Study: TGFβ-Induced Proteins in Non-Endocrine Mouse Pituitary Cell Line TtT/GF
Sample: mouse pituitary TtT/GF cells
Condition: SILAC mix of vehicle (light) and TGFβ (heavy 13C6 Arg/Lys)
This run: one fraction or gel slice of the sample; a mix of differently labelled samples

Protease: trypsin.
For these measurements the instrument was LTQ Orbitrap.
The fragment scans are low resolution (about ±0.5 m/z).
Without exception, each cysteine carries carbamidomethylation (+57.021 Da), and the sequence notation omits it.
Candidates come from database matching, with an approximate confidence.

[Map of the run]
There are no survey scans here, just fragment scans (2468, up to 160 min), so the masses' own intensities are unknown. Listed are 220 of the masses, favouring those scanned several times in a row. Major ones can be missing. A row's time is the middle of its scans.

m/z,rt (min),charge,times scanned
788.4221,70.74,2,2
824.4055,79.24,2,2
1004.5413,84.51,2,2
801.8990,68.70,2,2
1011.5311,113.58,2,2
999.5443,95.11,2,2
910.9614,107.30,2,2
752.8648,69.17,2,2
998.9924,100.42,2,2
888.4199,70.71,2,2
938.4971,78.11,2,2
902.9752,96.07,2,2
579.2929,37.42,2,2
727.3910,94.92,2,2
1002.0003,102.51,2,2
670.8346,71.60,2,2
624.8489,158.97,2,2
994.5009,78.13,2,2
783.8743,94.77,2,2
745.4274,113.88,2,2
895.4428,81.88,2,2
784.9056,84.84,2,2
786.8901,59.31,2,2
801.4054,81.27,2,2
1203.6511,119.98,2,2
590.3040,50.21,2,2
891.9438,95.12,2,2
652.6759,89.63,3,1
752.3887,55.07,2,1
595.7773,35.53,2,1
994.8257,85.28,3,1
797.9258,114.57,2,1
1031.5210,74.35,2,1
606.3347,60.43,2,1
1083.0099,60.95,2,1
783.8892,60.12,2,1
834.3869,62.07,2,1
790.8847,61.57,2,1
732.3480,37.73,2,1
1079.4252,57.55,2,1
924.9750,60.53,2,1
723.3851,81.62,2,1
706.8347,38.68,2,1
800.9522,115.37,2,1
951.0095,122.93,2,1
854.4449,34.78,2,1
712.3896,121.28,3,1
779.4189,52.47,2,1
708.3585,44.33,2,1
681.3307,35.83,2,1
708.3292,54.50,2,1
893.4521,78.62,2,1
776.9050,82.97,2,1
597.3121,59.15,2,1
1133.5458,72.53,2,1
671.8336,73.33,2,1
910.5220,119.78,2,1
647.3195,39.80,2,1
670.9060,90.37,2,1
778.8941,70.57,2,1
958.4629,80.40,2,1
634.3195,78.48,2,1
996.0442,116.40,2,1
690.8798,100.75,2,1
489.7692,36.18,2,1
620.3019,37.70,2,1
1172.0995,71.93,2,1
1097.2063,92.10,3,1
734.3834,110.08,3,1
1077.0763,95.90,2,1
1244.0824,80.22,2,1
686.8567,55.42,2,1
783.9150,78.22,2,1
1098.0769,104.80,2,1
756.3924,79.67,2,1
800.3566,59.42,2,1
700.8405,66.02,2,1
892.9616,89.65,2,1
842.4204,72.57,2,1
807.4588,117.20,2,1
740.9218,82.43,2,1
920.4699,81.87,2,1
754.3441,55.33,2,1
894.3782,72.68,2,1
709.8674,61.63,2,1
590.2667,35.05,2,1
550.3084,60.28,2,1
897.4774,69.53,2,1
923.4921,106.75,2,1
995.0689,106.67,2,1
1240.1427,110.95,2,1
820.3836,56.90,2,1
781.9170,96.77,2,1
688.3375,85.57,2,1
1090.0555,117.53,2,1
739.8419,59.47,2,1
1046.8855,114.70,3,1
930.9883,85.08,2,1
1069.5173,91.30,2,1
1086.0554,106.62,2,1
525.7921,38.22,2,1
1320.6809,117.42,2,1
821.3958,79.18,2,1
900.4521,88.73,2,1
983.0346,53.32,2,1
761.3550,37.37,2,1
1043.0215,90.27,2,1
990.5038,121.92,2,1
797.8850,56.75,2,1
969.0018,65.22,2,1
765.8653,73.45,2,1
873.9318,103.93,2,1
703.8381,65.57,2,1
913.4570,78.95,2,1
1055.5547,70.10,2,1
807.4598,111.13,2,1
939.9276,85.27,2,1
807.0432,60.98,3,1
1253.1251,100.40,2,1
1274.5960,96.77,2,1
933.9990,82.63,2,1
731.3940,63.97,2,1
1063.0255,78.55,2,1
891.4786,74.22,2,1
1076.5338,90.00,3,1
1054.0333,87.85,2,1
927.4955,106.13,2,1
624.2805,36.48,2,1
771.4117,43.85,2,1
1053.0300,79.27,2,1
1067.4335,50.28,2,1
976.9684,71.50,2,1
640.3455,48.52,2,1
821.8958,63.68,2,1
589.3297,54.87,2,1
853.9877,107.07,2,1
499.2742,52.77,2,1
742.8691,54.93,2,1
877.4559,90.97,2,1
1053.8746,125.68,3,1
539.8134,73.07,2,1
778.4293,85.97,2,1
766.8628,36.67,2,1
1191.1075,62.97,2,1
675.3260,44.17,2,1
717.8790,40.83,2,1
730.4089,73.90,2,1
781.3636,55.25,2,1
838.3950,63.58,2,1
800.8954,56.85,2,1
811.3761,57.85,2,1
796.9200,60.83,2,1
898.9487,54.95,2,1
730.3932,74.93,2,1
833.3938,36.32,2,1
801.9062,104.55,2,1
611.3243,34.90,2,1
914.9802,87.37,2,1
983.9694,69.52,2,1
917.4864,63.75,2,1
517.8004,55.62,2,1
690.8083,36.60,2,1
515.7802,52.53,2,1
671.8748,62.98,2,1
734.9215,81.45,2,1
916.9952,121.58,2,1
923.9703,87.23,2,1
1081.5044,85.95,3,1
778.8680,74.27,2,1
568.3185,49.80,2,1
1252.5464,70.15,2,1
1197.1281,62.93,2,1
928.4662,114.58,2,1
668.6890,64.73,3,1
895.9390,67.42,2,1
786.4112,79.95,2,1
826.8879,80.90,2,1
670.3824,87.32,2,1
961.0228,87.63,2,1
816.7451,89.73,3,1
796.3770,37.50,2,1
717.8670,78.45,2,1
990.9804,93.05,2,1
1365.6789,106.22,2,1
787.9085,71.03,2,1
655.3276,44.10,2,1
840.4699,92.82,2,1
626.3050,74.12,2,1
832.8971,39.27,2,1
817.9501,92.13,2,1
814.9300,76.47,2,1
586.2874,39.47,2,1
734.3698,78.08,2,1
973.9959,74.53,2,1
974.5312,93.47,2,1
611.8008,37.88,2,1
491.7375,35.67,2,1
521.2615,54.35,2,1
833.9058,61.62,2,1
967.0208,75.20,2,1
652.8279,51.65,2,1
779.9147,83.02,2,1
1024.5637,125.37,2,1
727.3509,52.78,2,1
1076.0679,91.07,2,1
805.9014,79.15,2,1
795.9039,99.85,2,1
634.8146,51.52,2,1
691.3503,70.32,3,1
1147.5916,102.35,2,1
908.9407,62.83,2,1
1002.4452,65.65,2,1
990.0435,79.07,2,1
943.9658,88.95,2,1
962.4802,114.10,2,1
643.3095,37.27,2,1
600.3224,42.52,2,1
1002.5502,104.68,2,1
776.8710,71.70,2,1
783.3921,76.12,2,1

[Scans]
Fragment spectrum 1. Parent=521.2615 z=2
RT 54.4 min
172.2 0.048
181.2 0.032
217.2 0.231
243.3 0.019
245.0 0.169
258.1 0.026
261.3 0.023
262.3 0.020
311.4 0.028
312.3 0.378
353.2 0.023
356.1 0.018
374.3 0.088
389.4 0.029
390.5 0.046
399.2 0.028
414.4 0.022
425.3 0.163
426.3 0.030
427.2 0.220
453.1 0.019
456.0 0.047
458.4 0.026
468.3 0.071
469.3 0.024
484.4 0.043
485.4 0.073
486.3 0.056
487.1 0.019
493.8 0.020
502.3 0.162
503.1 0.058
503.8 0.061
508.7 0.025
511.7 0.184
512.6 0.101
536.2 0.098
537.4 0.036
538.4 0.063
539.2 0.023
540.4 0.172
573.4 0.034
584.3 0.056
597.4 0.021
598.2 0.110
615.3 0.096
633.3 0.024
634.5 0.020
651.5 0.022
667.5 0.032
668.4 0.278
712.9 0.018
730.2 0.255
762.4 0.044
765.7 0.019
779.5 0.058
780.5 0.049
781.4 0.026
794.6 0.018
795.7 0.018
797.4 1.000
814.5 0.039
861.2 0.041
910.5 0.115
Ranking:
1) MLEQLDMR[Label:13C(6)] (prob. 0.99)
Source protein: ATP-dependent RNA helicase DDX39A (Ddx39a, Q8VDW0) (or a close relative)
What each peak is:
y1 181.2
a2 217.2
b2 245.0
y2 312.3
b3-18 356.1
b3 374.3
y6^2 399.2
y3 427.2
b4 502.3
b4 M+1 503.1
y4 540.4
b5-18 597.4
b5 615.3
y5 668.4
b6 730.2
y6-18 779.5
y6 797.4
y7 910.5

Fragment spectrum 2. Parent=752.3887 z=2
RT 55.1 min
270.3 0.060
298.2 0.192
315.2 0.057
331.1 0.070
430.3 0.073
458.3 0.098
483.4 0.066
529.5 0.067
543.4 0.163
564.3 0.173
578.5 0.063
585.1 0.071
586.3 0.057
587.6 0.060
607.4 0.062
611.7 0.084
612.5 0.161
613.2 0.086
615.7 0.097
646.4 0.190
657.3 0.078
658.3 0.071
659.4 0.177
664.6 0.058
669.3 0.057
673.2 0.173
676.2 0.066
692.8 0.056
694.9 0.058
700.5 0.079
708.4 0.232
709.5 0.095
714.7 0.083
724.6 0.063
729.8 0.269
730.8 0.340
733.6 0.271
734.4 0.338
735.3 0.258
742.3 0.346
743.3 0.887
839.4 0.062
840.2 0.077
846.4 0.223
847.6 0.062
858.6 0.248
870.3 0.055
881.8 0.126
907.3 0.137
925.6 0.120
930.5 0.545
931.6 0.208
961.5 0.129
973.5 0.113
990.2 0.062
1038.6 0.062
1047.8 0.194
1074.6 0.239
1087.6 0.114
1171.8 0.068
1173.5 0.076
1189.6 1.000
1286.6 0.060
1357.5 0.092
Ranking:
1) WKDTDEADLVLAK (prob. 0.99)
Source protein: Chromobox protein homolog 5 (Cbx5, Q61686)
What each peak is:
b2-17 298.2
b2 315.2
y5 543.4
b5 646.4
y12^2 659.4
p-18^2 743.3
b7 846.4
b7 M+1 847.6
y8 858.6
b8 961.5
y9 973.5
y10 1074.6
y11-18 1171.8
b10 1173.5
y11 1189.6
b11 1286.6

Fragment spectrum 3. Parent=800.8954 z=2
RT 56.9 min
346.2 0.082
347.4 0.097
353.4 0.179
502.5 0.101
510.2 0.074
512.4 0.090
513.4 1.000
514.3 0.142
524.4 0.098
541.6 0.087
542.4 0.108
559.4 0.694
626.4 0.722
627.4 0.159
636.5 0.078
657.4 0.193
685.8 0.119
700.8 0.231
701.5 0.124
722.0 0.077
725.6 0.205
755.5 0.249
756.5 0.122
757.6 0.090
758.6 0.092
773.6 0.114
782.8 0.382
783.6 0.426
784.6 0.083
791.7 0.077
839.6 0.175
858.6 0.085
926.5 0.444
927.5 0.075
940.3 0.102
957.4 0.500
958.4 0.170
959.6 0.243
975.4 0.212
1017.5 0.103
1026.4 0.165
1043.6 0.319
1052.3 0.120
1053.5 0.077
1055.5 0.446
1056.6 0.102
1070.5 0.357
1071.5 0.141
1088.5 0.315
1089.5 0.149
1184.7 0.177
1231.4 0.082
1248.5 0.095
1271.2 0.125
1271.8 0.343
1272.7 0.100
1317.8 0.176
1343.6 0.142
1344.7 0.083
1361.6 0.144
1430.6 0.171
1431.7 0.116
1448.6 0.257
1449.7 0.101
Ranking:
1) ETVSEESNVLCLSK[Label:13C(6)] (prob. 0.99)
Source protein: Elongation factor 2 (Eef2, P58252)
What each peak is:
y3 353.4
y4 513.4
y4 M+1 514.3
y5 626.4
y5 M+1 627.4
y11^2 636.5
b6-18 657.4
y12^2 685.8
y6 725.6
p-18^2 791.7
y7 839.6
y8 926.5
y8 M+1 927.5
b9-18 957.4
b9 975.4
y9 1055.5
y9 M+1 1056.6
b10-18 1070.5
b10-18 M+1 1071.5
b10 1088.5
b10 M+1 1089.5
y10 1184.7
b11 1248.5
y11 1271.8
y11 M+1 1272.7
b12-18 1343.6
b12-18 M+1 1344.7
b12 1361.6
b13-18 1430.6
b13 1448.6
b13 M+1 1449.7

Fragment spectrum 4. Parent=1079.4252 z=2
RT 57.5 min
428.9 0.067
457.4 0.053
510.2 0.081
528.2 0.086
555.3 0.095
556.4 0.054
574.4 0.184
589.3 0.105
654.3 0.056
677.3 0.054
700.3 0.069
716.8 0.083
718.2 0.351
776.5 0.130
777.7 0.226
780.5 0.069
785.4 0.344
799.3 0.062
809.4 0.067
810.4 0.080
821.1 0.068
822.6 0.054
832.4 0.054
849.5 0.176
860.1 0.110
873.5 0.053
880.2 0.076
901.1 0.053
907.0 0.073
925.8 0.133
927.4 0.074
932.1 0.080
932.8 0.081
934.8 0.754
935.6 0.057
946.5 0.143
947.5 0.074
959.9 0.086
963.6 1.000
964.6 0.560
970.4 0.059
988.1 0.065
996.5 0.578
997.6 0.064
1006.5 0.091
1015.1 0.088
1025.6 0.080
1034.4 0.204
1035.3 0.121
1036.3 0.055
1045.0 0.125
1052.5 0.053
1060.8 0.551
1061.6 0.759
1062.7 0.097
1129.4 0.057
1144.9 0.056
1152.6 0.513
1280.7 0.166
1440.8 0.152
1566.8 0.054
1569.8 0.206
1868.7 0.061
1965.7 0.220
Ranking:
1) ECPSDECGAGVFMGSHFDR (prob. 0.99)
Source protein: Ubiquitin-ribosomal protein eS31 fusion protein (Rps27a, P62983)
What each peak is:
y4 574.4
b5 589.3
b6-18 700.3
b6 718.2
y14-18^2 776.5
y14^2 785.4
y7-17 832.4
y7 849.5
y17^2 or b17^2 934.8
y8 996.5
y8 M+1 997.6
b9 1006.5
y18^2 1015.1
y10 1152.6
y12 1280.7
y13 1440.8
b15-18 1566.8
y14 1569.8
b18-18 1965.7

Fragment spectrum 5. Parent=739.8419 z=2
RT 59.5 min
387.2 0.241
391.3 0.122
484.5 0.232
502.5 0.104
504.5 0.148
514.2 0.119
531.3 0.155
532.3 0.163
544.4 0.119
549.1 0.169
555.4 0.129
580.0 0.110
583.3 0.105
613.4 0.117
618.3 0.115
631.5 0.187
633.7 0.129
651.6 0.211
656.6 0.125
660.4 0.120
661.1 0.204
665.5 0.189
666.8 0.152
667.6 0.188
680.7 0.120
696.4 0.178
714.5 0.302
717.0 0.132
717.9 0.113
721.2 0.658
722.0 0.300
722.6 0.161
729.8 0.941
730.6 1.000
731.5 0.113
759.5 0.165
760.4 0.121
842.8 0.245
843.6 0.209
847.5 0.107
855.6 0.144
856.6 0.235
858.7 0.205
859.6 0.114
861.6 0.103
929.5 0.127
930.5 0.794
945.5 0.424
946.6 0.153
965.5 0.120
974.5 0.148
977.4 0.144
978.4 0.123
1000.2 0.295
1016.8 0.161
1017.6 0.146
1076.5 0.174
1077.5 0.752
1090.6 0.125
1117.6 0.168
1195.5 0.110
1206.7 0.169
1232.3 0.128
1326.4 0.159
Ranking:
1) SANEFSETESMLK[Label:13C(6)] (prob. 0.99)
Source protein: Leukotriene A-4 hydrolase (Lta4h, P24527)
What each peak is:
y4 484.5
b5-18 531.3
b5-17 532.3
b5 549.1
y5 613.4
b6-18 618.3
y11^2 661.1
y6 714.5
p-18^2 730.6
y8 930.5
b9-18 977.4
y9 1077.5
b11-18 1195.5
y10 1206.7

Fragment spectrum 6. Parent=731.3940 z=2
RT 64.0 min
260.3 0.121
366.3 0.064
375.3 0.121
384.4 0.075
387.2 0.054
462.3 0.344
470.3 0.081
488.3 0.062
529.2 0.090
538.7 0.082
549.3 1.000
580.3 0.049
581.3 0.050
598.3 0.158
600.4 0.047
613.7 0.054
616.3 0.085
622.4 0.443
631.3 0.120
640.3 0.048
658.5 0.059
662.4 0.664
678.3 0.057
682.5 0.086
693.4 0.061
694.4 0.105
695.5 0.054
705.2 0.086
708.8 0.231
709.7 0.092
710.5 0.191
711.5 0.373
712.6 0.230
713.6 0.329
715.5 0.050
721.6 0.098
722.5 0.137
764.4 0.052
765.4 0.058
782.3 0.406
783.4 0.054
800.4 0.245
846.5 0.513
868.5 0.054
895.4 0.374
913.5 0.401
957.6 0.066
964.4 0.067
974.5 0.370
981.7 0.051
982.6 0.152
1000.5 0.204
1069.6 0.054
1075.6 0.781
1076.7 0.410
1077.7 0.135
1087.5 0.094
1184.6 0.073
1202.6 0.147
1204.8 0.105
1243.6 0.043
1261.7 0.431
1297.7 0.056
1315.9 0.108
Ranking:
1) SLGETQLALSSDLK (prob. 0.99)
Source protein: Cytoskeleton-associated protein 4 (Ckap4, Q8BMK4)
What each peak is:
y2 260.3
y3 375.3
b4 387.2
y4 462.3
b5-18 470.3
b5 488.3
y5 549.3
b6-18 598.3
b6 616.3
y12^2 631.3
y6 662.4
b7-18 711.5
y7-18 715.5
p-18^2 722.5
b8-18 782.3
b8 800.4
y8 846.5
b9-18 895.4
b9 913.5
y9-17 957.6
y9 974.5
b10-18 982.6
b10 1000.5
b11-18 1069.6
y10 1075.6
y10 M+1 1076.7
b11 1087.5
b12-18 1184.6
b12 1202.6
y11 1204.8
y12-18 1243.6
y12 1261.7
b13-18 1297.7

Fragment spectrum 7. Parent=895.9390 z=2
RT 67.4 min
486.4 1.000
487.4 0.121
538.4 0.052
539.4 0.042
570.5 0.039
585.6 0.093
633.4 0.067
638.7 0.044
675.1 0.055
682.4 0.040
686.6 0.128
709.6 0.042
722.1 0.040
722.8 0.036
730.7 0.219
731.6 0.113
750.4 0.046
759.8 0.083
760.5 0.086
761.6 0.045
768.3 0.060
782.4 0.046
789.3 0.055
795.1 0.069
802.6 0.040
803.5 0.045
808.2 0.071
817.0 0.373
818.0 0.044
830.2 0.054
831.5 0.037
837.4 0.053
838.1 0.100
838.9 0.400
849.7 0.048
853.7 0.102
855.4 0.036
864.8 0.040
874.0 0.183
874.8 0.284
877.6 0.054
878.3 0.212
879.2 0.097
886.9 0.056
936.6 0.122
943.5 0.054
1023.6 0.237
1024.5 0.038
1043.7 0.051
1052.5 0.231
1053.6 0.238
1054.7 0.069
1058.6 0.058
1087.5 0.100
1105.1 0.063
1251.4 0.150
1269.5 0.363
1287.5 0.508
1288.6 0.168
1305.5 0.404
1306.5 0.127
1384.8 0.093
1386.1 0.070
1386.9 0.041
Ranking:
1) TTYDSSLSSYTVPLEK (prob. 0.90)
Source protein: Ataxin-2-like protein (Atxn2l, Q7TQH0)
What each peak is:
y4 486.4
y4 M+1 487.4
y5 585.6
y6 686.6
b7-18 750.4
b7 768.3
y14^2 795.1
y7-18 831.5
b8-18 837.4
y7 849.7
b8 855.4
y8 936.6
y9 1023.6
y9 M+1 1024.5
b10-18 1087.5
b12 1305.5
b12 M+1 1306.5

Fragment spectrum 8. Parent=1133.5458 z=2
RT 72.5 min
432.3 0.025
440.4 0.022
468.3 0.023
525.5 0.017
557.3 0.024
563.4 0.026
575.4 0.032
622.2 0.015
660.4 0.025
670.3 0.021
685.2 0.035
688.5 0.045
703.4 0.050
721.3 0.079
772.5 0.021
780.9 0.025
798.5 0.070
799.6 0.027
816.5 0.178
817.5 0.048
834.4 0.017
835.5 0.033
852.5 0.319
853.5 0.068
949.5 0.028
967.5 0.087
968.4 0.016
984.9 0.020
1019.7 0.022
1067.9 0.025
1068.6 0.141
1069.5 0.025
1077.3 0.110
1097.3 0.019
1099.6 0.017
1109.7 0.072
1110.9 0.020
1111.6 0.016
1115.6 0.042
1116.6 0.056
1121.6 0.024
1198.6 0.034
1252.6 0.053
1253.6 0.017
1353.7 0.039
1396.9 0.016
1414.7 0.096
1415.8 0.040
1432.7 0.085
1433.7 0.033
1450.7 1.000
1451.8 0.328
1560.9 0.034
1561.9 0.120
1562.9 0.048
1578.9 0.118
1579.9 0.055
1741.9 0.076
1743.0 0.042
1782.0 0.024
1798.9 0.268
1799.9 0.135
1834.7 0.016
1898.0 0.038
Ranking:
1) IPSAVGYQPTLATDMGTMQER (prob. 0.99)
Source protein: ATP synthase F(1) complex catalytic subunit beta, mitochondrial (Atp5f1b, P56480)
What each peak is:
y3 432.3
a5 440.4
b5 468.3
b6 525.5
y4 563.4
a7 660.4
b7-18 670.3
b7 688.5
y6-18 703.4
y6 721.3
y14-18^2 780.9
b8-18 798.5
b8 816.5
b8 M+1 817.5
y7-18 834.4
y7-17 835.5
y7 852.5
y7 M+1 853.5
y8 967.5
y8 M+1 968.4
y18^2 984.9
y9 1068.6
y9 M+1 1069.5
y20^2 1077.3
b11-18 1109.7
b11-18 M+1 1110.9
y10-18 1121.6
b12 1198.6
y11 1252.6
y11 M+1 1253.6
y12 1353.7
b14 1414.7
b14 M+1 1415.8
y13-18 1432.7
y13 1450.7
y13 M+1 1451.8
y14-18 1560.9
y14-17 1561.9
y14-17 M+1 1562.9
y14 1578.9
y14 M+1 1579.9
y15 1741.9
y15 M+1 1743.0
y16 1798.9
y16 M+1 1799.9
y17 1898.0

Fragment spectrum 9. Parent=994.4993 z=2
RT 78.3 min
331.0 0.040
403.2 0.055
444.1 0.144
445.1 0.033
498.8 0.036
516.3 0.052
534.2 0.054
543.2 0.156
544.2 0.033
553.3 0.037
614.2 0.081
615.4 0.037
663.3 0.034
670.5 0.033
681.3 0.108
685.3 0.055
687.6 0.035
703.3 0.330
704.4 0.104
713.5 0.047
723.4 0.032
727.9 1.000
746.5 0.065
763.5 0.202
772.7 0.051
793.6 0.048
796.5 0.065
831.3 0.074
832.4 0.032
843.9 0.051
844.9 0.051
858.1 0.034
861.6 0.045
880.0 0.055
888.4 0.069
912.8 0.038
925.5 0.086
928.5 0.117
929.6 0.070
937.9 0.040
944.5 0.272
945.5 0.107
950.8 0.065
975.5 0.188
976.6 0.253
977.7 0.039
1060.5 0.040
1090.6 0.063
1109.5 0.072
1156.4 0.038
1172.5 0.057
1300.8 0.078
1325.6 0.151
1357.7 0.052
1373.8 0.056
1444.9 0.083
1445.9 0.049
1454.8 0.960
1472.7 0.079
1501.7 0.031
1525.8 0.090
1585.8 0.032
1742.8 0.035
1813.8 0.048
Ranking:
1) VLSYAPGPLDNDMQQLAR (prob. 0.99)
Source protein: Sepiapterin reductase (Spr, Q64105)
What each peak is:
b5-18 516.3
b5 534.2
y13^2 727.9
y6 746.5
y14^2 763.5
y15^2 844.9
y7 861.6
y8 975.5
y9 1090.6
b11-18 1109.5
y11 1300.8
y12 1357.7
b13 1373.8
y13 1454.8
b14 1501.7
y14 1525.8
b16 1742.8
b17 1813.8

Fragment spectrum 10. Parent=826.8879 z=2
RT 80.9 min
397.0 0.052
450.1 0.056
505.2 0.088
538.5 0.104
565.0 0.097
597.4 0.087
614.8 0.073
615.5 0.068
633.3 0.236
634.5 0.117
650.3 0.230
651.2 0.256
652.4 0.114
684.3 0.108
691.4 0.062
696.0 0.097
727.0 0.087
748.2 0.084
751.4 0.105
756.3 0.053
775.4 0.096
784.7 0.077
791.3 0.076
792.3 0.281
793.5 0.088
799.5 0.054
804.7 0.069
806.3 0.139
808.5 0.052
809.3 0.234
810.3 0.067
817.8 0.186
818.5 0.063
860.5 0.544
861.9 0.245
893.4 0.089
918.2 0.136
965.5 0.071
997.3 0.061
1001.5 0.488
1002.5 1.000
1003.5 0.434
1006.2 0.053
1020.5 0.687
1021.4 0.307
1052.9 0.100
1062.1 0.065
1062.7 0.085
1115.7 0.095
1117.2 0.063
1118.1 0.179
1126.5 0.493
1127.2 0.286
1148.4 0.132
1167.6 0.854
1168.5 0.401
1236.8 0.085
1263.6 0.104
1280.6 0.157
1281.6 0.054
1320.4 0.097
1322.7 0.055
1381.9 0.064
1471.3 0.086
Ranking:
1) ASLTLFCPEEGDWK (prob. 0.99)
Source protein: Microtubule-associated protein 1B (Map1b, P14873)
What each peak is:
y4 505.2
b6-18 615.5
b6 633.3
y11^2 691.4
y12^2 748.2
b7-18 775.4
y13^2 791.3
p-18^2 817.8
y7 860.5
b9-18 1001.5
y8 1020.5
y8 M+1 1021.4
b10 1148.4
y9 1167.6
y9 M+1 1168.5
y10-17 1263.6
y10 1280.6
y10 M+1 1281.6
y11 1381.9

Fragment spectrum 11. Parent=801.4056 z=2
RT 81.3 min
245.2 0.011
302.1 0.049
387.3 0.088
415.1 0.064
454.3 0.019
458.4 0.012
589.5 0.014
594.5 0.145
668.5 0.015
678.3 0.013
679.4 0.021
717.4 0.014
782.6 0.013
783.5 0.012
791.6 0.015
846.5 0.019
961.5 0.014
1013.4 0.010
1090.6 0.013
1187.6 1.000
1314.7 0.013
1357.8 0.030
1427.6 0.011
Ranking:
1) IMGIPEDEQMGLLR (prob. 0.99)
Source protein: Myosin-9 (Myh9, Q8VDD5)
What each peak is:
b2 245.2
b3 302.1
a4 387.3
b4 415.1
y4 458.4
y5 589.5
y10^2 594.5
y12^2 679.4
y6 717.4
b9 1013.4
y10 1187.6
b12 1314.7
y12 1357.8

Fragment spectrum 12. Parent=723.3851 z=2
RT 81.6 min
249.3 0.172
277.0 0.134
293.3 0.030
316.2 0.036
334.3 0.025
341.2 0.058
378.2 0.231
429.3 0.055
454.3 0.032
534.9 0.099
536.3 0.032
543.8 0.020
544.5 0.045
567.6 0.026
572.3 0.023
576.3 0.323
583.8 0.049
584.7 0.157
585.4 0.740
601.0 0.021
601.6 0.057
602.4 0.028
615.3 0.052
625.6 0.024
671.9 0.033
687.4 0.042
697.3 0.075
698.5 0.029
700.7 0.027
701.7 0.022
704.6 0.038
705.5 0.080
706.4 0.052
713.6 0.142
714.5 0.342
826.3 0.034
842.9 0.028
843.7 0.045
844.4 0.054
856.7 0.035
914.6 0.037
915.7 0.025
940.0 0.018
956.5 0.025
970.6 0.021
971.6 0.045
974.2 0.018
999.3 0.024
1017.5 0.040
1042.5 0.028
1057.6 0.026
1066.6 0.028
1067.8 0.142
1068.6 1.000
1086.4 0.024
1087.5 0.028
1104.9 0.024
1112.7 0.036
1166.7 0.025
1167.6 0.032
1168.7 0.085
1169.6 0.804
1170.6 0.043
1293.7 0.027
Ranking:
1) YITPDQLADLYK[Label:13C(6)] (prob. 0.99)
Source protein: Alpha-enolase (Eno1, P17182)
What each peak is:
a2 249.3
b2 277.0
y2 316.2
b3 378.2
y3 429.3
y9^2 534.9
b5-18 572.3
y10-18^2 576.3
y10^2 585.4
y5 615.3
p-18^2 714.5
y8 971.6
b9 1017.5
y9 1068.6
y10 1169.6
y10 M+1 1170.6
b11 1293.7

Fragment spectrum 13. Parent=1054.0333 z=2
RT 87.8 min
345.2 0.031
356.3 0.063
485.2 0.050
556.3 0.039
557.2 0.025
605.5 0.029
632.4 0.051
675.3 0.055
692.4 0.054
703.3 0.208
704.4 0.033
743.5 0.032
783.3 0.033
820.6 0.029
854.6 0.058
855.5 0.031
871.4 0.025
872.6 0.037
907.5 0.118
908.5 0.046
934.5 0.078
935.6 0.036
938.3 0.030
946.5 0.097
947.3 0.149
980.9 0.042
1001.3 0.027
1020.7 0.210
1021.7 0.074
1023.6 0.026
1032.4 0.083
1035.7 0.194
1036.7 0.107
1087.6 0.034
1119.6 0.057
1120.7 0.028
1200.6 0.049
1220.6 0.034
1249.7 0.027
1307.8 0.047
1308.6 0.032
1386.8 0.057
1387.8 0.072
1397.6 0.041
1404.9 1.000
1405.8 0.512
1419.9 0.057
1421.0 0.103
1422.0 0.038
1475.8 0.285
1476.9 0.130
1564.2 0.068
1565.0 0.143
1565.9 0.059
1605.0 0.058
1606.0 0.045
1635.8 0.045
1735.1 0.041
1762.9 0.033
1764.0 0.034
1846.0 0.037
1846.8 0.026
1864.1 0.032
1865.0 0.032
Ranking:
1) FPEEEAPSTVLSQSLFTPK (prob. 0.99)
Source protein: Dolichyl-diphosphooligosaccharide--protein glycosyltransferase subunit 2 (Rpn2, Q9DBG6)
What each peak is:
y3 345.2
b3-18 356.3
b4-18 485.2
y5 605.5
b5 632.4
y6 692.4
b6 703.3
b6 M+1 704.4
y7 820.6
y8 907.5
y8 M+1 908.5
y9 1020.7
y9 M+1 1021.7
b10 1087.6
y10 1119.6
y10 M+1 1120.7
b11 1200.6
y11 1220.6
y12 1307.8
y12 M+1 1308.6
y13-18 1386.8
b13-18 1397.6
y13 1404.9
y13 M+1 1405.8
y14 1475.8
y14 M+1 1476.9
y15 1605.0
y15 M+1 1606.0
b16 1762.9
b16 M+1 1764.0
b17 1864.1
b17 M+1 1865.0

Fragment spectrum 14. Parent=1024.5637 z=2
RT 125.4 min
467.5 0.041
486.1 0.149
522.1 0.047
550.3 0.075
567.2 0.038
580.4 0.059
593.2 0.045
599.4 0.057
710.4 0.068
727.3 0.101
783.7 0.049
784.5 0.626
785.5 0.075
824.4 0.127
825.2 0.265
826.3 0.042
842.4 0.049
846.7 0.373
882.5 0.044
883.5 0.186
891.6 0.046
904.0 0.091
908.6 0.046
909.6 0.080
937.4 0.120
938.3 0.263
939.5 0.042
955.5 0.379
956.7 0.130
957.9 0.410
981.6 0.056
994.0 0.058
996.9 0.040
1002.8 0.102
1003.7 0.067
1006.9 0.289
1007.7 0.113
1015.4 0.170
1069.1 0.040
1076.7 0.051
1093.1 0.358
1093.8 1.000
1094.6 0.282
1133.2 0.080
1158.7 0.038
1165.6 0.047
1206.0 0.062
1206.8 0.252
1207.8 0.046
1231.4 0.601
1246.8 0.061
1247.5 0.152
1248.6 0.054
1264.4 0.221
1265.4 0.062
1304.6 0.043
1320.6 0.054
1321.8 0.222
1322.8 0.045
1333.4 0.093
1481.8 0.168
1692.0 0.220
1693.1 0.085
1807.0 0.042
Ranking:
1) QLDPLCDIPLVGFINSLK[Label:13C(6)] (prob. 0.99)
Source protein: U3 small nucleolar RNA-interacting protein 2 (Rrp9, Q91WM3)
What each peak is:
y4 467.5
b5-17 550.3
y5 580.4
b6 727.3
y7 784.5
y7 M+1 785.5
b7-18 824.4
b7-17 825.2
b7-17 M+1 826.3
b7 842.4
y15^2 846.7
y8 883.5
y16^2 904.0
b8-18 937.4
b8-17 938.3
b8-17 M+1 939.5
b8 955.5
p-18^2 1015.4
y10-17 1076.7
y10 1093.8
y10 M+1 1094.6
b10 1165.6
y11 1206.8
y11 M+1 1207.8
b12-17 1304.6
y12 1321.8
y12 M+1 1322.8
y13 1481.8
y15 1692.0
y15 M+1 1693.1
y16 1807.0

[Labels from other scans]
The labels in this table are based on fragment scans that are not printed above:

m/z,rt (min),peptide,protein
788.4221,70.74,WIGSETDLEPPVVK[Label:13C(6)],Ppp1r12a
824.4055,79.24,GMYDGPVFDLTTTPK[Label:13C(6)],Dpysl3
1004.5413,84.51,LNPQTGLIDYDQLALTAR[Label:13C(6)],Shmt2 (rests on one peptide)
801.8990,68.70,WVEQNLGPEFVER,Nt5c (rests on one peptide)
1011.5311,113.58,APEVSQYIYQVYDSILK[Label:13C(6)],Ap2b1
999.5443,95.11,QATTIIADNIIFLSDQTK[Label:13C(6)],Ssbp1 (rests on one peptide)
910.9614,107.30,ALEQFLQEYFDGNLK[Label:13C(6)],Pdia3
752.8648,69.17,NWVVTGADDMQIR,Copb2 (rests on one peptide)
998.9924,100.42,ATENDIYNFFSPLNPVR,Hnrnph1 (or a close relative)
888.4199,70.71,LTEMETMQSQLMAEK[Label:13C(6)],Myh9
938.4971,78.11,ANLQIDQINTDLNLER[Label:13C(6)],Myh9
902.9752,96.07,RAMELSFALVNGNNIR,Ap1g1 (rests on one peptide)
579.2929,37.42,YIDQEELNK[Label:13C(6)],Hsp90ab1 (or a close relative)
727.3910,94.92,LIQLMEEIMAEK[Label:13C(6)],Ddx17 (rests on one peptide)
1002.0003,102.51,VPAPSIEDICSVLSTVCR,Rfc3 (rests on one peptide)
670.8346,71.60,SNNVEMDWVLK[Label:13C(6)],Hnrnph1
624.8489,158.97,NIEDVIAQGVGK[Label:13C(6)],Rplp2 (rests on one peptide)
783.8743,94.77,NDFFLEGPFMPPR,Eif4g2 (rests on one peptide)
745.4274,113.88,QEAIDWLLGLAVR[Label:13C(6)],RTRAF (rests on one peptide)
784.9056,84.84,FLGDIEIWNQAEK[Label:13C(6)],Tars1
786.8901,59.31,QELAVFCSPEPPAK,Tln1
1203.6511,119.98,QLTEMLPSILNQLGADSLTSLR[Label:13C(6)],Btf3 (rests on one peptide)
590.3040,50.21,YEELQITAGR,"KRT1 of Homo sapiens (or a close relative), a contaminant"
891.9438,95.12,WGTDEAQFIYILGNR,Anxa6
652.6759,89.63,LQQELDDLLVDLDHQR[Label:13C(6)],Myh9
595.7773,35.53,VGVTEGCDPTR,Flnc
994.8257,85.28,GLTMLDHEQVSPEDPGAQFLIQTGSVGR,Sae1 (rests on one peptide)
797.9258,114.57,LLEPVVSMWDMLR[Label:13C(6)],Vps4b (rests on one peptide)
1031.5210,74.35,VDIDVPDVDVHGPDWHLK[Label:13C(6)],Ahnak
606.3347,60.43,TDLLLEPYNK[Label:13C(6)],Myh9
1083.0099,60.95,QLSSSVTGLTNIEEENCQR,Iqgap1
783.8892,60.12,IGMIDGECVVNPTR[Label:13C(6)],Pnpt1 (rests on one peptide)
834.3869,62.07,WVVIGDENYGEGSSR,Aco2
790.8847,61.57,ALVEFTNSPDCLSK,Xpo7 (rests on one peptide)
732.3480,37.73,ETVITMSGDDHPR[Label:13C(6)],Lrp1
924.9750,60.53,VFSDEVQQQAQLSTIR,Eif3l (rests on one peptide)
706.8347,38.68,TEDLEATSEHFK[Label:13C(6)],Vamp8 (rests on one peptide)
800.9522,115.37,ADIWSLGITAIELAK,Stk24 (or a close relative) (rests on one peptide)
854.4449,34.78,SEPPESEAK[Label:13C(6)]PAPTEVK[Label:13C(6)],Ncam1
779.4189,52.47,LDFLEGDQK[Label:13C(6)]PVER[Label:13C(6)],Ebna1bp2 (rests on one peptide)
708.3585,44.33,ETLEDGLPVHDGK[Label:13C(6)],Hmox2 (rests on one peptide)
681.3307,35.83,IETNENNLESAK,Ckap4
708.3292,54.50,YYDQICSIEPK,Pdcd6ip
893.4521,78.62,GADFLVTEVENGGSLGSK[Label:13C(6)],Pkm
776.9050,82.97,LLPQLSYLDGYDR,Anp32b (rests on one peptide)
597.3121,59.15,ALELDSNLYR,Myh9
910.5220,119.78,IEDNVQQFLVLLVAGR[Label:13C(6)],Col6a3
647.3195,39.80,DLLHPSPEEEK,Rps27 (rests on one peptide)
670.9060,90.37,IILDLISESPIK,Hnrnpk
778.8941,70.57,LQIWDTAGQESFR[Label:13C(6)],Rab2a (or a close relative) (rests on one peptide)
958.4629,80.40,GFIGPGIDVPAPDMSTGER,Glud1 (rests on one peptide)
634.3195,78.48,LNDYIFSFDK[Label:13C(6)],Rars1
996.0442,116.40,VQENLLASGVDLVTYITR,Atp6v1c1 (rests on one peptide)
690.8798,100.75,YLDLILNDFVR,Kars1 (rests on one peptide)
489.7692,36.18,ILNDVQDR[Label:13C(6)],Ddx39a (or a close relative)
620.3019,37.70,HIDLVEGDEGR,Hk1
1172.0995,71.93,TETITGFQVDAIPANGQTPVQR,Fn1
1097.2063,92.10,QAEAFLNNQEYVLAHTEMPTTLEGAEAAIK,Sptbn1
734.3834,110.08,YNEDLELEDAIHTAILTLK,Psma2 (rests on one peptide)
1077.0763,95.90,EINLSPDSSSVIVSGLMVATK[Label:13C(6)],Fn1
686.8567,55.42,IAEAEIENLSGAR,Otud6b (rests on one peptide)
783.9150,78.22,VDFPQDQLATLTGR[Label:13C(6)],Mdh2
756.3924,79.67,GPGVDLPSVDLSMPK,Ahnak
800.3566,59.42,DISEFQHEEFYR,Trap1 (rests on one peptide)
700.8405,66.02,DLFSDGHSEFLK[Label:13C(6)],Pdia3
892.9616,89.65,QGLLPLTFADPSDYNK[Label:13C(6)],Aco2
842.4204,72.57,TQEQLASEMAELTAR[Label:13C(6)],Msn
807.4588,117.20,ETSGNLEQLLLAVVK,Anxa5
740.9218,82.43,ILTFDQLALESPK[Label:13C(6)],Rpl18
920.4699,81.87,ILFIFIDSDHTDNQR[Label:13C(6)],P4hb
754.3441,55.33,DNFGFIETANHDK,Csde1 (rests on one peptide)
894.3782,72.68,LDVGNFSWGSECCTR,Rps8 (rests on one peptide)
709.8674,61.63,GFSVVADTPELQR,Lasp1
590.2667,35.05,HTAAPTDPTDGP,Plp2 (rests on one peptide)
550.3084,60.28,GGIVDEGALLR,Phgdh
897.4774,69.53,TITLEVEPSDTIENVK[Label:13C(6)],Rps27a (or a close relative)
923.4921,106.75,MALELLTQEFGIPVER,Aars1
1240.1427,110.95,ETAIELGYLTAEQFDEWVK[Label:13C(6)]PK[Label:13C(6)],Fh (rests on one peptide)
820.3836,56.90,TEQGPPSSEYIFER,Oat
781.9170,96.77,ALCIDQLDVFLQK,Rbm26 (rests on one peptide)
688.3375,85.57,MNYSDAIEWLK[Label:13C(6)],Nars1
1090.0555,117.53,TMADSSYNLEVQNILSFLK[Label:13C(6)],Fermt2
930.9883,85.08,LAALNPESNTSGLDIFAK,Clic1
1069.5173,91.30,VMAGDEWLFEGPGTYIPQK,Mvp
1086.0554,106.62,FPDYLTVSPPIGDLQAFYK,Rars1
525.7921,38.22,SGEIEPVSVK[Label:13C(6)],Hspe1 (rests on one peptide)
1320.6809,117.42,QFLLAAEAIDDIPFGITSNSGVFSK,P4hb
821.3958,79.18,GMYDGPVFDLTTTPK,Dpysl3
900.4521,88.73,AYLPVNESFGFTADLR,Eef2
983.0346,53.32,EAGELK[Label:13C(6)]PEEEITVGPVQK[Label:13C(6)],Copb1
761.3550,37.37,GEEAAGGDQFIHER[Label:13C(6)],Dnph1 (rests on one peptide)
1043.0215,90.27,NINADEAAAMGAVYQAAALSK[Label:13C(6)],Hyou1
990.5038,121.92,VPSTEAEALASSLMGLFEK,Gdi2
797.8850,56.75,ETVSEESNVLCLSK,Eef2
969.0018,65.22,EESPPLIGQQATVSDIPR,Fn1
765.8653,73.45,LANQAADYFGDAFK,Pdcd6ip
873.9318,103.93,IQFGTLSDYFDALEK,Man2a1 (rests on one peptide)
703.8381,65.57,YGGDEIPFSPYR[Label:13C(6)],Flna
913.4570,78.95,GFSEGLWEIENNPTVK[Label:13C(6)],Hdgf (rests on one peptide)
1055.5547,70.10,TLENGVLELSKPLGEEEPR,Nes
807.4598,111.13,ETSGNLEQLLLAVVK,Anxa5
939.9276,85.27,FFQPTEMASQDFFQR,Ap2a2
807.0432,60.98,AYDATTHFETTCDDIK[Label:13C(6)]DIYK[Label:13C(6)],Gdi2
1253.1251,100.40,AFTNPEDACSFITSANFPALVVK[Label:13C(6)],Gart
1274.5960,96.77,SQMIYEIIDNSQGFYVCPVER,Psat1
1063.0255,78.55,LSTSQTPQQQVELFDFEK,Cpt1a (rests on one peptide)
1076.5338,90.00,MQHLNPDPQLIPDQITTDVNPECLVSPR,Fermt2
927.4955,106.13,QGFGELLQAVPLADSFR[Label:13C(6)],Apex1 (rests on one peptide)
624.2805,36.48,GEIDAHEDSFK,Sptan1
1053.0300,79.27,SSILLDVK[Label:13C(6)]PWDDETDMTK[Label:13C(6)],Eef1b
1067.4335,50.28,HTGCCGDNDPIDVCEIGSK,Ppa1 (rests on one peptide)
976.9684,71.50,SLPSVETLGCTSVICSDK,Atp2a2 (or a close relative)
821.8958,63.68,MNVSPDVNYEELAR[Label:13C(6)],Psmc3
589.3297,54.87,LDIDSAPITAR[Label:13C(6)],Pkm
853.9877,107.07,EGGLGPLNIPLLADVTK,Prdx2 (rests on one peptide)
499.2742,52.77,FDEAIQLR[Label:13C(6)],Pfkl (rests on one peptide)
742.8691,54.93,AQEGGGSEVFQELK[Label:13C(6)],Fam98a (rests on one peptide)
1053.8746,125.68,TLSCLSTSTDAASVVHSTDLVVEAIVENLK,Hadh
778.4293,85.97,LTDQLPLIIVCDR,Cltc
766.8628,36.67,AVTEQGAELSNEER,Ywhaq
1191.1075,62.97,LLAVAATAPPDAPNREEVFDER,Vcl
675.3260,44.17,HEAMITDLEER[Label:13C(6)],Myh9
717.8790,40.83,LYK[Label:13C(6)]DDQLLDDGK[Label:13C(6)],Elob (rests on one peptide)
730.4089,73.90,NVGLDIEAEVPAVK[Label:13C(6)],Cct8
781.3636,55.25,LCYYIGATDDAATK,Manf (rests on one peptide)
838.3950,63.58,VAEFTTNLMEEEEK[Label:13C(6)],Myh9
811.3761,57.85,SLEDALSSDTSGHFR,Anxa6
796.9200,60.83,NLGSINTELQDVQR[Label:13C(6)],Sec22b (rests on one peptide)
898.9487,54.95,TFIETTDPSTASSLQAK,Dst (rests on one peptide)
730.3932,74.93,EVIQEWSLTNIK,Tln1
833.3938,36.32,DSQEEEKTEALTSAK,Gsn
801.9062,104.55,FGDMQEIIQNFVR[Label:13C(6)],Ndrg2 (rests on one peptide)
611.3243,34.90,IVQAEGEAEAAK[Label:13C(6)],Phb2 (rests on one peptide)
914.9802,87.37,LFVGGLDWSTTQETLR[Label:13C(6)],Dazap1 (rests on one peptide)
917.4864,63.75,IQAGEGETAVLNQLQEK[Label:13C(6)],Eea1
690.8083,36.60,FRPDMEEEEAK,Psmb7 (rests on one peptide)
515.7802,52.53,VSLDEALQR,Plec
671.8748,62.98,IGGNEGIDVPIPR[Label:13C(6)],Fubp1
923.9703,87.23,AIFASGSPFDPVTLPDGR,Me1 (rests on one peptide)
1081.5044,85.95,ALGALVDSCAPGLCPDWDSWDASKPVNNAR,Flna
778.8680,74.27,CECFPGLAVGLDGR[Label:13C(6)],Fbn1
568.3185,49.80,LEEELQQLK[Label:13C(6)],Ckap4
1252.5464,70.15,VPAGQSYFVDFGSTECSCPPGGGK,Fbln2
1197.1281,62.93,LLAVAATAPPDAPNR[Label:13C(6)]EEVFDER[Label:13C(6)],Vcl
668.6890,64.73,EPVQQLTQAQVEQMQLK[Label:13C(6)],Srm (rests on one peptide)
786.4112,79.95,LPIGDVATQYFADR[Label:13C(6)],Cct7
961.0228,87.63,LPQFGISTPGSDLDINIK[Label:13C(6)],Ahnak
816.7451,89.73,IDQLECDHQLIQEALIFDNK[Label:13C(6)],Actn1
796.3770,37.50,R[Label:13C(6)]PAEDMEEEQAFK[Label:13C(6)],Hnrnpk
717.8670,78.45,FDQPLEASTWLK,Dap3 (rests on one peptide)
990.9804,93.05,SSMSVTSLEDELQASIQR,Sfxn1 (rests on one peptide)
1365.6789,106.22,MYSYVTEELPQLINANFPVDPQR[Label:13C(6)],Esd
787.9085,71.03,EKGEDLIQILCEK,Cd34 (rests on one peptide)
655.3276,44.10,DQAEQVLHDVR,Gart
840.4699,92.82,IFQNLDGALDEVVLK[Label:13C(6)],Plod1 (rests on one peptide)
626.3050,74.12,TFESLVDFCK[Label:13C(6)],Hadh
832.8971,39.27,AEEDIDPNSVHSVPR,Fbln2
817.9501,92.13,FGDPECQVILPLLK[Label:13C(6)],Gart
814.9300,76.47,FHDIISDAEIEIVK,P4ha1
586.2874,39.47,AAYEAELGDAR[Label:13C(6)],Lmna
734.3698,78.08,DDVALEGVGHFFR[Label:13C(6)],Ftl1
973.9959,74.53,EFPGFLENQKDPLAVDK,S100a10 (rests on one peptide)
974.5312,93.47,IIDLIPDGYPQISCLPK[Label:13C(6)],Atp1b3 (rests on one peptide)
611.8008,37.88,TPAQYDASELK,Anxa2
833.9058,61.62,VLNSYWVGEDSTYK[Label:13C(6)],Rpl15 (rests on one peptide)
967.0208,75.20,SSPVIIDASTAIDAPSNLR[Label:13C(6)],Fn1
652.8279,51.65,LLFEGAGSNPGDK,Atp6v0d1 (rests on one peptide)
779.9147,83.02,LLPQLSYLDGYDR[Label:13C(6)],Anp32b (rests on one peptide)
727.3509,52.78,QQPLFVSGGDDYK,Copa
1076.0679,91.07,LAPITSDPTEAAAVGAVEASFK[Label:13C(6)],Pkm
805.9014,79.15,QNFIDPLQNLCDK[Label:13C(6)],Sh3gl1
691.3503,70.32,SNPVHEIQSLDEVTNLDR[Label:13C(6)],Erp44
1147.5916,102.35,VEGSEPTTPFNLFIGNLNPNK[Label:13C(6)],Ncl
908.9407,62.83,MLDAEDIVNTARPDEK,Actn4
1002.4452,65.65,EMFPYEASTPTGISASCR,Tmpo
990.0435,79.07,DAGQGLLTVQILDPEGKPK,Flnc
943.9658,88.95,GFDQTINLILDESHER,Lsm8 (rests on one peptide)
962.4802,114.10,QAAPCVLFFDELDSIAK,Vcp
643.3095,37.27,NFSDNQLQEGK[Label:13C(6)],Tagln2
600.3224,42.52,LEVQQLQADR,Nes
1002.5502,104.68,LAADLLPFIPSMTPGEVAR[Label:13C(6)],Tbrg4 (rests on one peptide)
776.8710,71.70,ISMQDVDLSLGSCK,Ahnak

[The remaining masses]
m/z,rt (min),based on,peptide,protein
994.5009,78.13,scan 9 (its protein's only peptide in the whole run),VLSYAPGPLDNDMQQLAR,Spr (rests on one peptide)
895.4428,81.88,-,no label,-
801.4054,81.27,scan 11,IMGIPEDEQMGLLR,Myh9
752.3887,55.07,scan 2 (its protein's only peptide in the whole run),WKDTDEADLVLAK,Cbx5 (rests on one peptide)
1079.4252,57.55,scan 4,ECPSDECGAGVFMGSHFDR,Rps27a
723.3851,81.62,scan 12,YITPDQLADLYK[Label:13C(6)],Eno1
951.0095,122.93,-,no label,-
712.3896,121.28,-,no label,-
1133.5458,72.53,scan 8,IPSAVGYQPTLATDMGTMQER,Atp5f1b
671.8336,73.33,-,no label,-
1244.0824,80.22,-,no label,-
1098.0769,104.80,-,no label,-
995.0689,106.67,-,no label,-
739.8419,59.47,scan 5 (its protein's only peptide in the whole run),SANEFSETESMLK[Label:13C(6)],Lta4h (rests on one peptide)
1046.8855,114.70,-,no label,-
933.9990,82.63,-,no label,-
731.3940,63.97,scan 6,SLGETQLALSSDLK,Ckap4
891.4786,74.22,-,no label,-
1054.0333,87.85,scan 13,FPEEEAPSTVLSQSLFTPK,Rpn2
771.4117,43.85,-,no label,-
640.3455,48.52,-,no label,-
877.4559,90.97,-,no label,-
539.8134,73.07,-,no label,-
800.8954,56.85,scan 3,ETVSEESNVLCLSK[Label:13C(6)],Eef2
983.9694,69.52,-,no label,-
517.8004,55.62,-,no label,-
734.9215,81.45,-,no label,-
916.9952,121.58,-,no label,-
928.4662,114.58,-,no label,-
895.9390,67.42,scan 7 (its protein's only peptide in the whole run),TTYDSSLSSYTVPLEK,Atxn2l (rests on one peptide)
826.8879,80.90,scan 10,ASLTLFCPEEGDWK,Map1b
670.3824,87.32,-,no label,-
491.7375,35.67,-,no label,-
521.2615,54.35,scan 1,MLEQLDMR[Label:13C(6)],Ddx39a (or a close relative)
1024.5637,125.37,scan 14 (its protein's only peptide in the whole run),QLDPLCDIPLVGFINSLK[Label:13C(6)],Rrp9 (rests on one peptide)
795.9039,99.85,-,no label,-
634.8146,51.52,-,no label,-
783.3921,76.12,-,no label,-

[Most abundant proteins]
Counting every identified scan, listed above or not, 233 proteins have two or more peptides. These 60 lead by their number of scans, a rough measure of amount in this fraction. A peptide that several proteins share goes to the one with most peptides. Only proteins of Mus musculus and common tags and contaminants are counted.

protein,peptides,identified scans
"Actin, cytoplasmic 2 (Actg1, P63260) (or a close relative)",4,100
"Vimentin (Vim, P20152)",8,73
"Myosin-9 (Myh9, Q8VDD5)",23,57
"Alpha-enolase (Eno1, P17182)",4,42
"Plectin (Plec, Q9QXS1)",20,36
"Filamin-A (Flna, Q8BTM8)",17,36
"Annexin A2 (Anxa2, P07356)",3,32
"Pyruvate kinase PKM (Pkm, P52480)",9,28
"Nestin (Nes, Q6P5H2)",14,25
"AHNAK nucleoprotein (Ahnak, E9Q616)",15,22
"60 kDa heat shock protein, mitochondrial (Hspd1, P63038)",8,20
"Fibronectin (Fn1, P11276)",10,17
"Elongation factor 2 (Eef2, P58252)",9,17
"Serpin H1 (Serpinh1, P19324)",6,17
"Annexin A5 (Anxa5, P48036)",5,15
"Ras GTPase-activating-like protein IQGAP1 (Iqgap1, Q9JKF1)",10,14
"Heat shock protein HSP 90-beta (Hsp90ab1, P11499)",8,14
"Prelamin-A/C (Lmna, P48678)",7,14
"Transitional endoplasmic reticulum ATPase (Vcp, Q01853)",7,13
"Heterogeneous nuclear ribonucleoprotein H (Hnrnph1, O35737)",4,13
"Protein disulfide-isomerase A3 (Pdia3, P27773)",4,13
"Heat shock cognate 71 kDa protein (Hspa8, P63017)",7,12
"Alpha-actinin-1 (Actn1, Q7TPR4)",7,11
"Stress-70 protein, mitochondrial (Hspa9, P38647)",6,11
"Protein disulfide-isomerase (P4hb, P09103)",7,10
"Alpha-actinin-4 (Actn4, P57780)",7,10
"Spectrin alpha chain, non-erythrocytic 1 (Sptan1, P16546)",7,10
"Prolyl 4-hydroxylase subunit alpha-1 (P4ha1, Q60715)",6,10
"Tropomyosin alpha-1 chain (Tpm1, P58771)",5,10
"Elongation factor 1-alpha 1 (Eef1a1, P10126)",3,10
"Mitochondrial 10-formyltetrahydrofolate dehydrogenase (Aldh1l2, Q8K009)",7,9
"Fibulin-2 (Fbln2, P37889)",6,9
"Fatty acid synthase (Fasn, P19096)",6,9
"Talin-1 (Tln1, P26039)",6,9
"Ribonuclease inhibitor (Rnh1, Q91VI7)",5,9
"ATP synthase F(1) complex catalytic subunit beta, mitochondrial (Atp5f1b, P56480)",5,9
"ATP synthase F(1) complex subunit alpha, mitochondrial (Atp5f1a, Q03265)",4,9
"Rab GDP dissociation inhibitor beta (Gdi2, Q61598)",3,9
"Filamin-B (Flnb, Q80X90)",7,8
"T-complex protein 1 subunit gamma (Cct3, P80318)",5,8
"Vinculin (Vcl, Q64727)",5,8
"Heterogeneous nuclear ribonucleoproteins A2/B1 (Hnrnpa2b1, O88569)",2,8
"Spectrin beta chain, non-erythrocytic 1 (Sptbn1, Q62261)",7,7
"Importin-5 (Ipo5, Q8BKC5)",5,7
"Cullin-associated NEDD8-dissociated protein 1 (Cand1, Q6ZQ38)",5,7
"Clathrin heavy chain 1 (Cltc, Q68FD5)",5,7
"Cytoskeleton-associated protein 4 (Ckap4, Q8BMK4)",4,7
"D-3-phosphoglycerate dehydrogenase (Phgdh, Q61753)",4,7
"Myosin, light chain 12A, regulatory, non-sarcomeric (Myl12a, Q6ZWQ9)",4,7
"Myoferlin (Myof, Q69ZN7)",5,6
"Prolow-density lipoprotein receptor-related protein 1 (Lrp1, Q91ZX7)",5,6
"Collagen alpha-3(VI) chain (Col6a3, E9PWQ3)",5,6
"Arginine--tRNA ligase, cytoplasmic (Rars1, Q9D0I9)",4,6
"Aconitate hydratase, mitochondrial (Aco2, Q99KI0)",4,6
"Vigilin (Hdlbp, Q8VDJ3)",4,6
"Annexin A1 (Anxa1, P10107)",4,6
"Plastin-3 (Pls3, Q99K51)",4,6
"Ribosome-binding protein 1 (Rrbp1, Q99PL5)",4,6
"Basement membrane-specific heparan sulfate proteoglycan core protein (Hspg2, E9PZ16)",4,6
"Probable ATP-dependent RNA helicase DDX6 (Ddx6, P54823)",3,6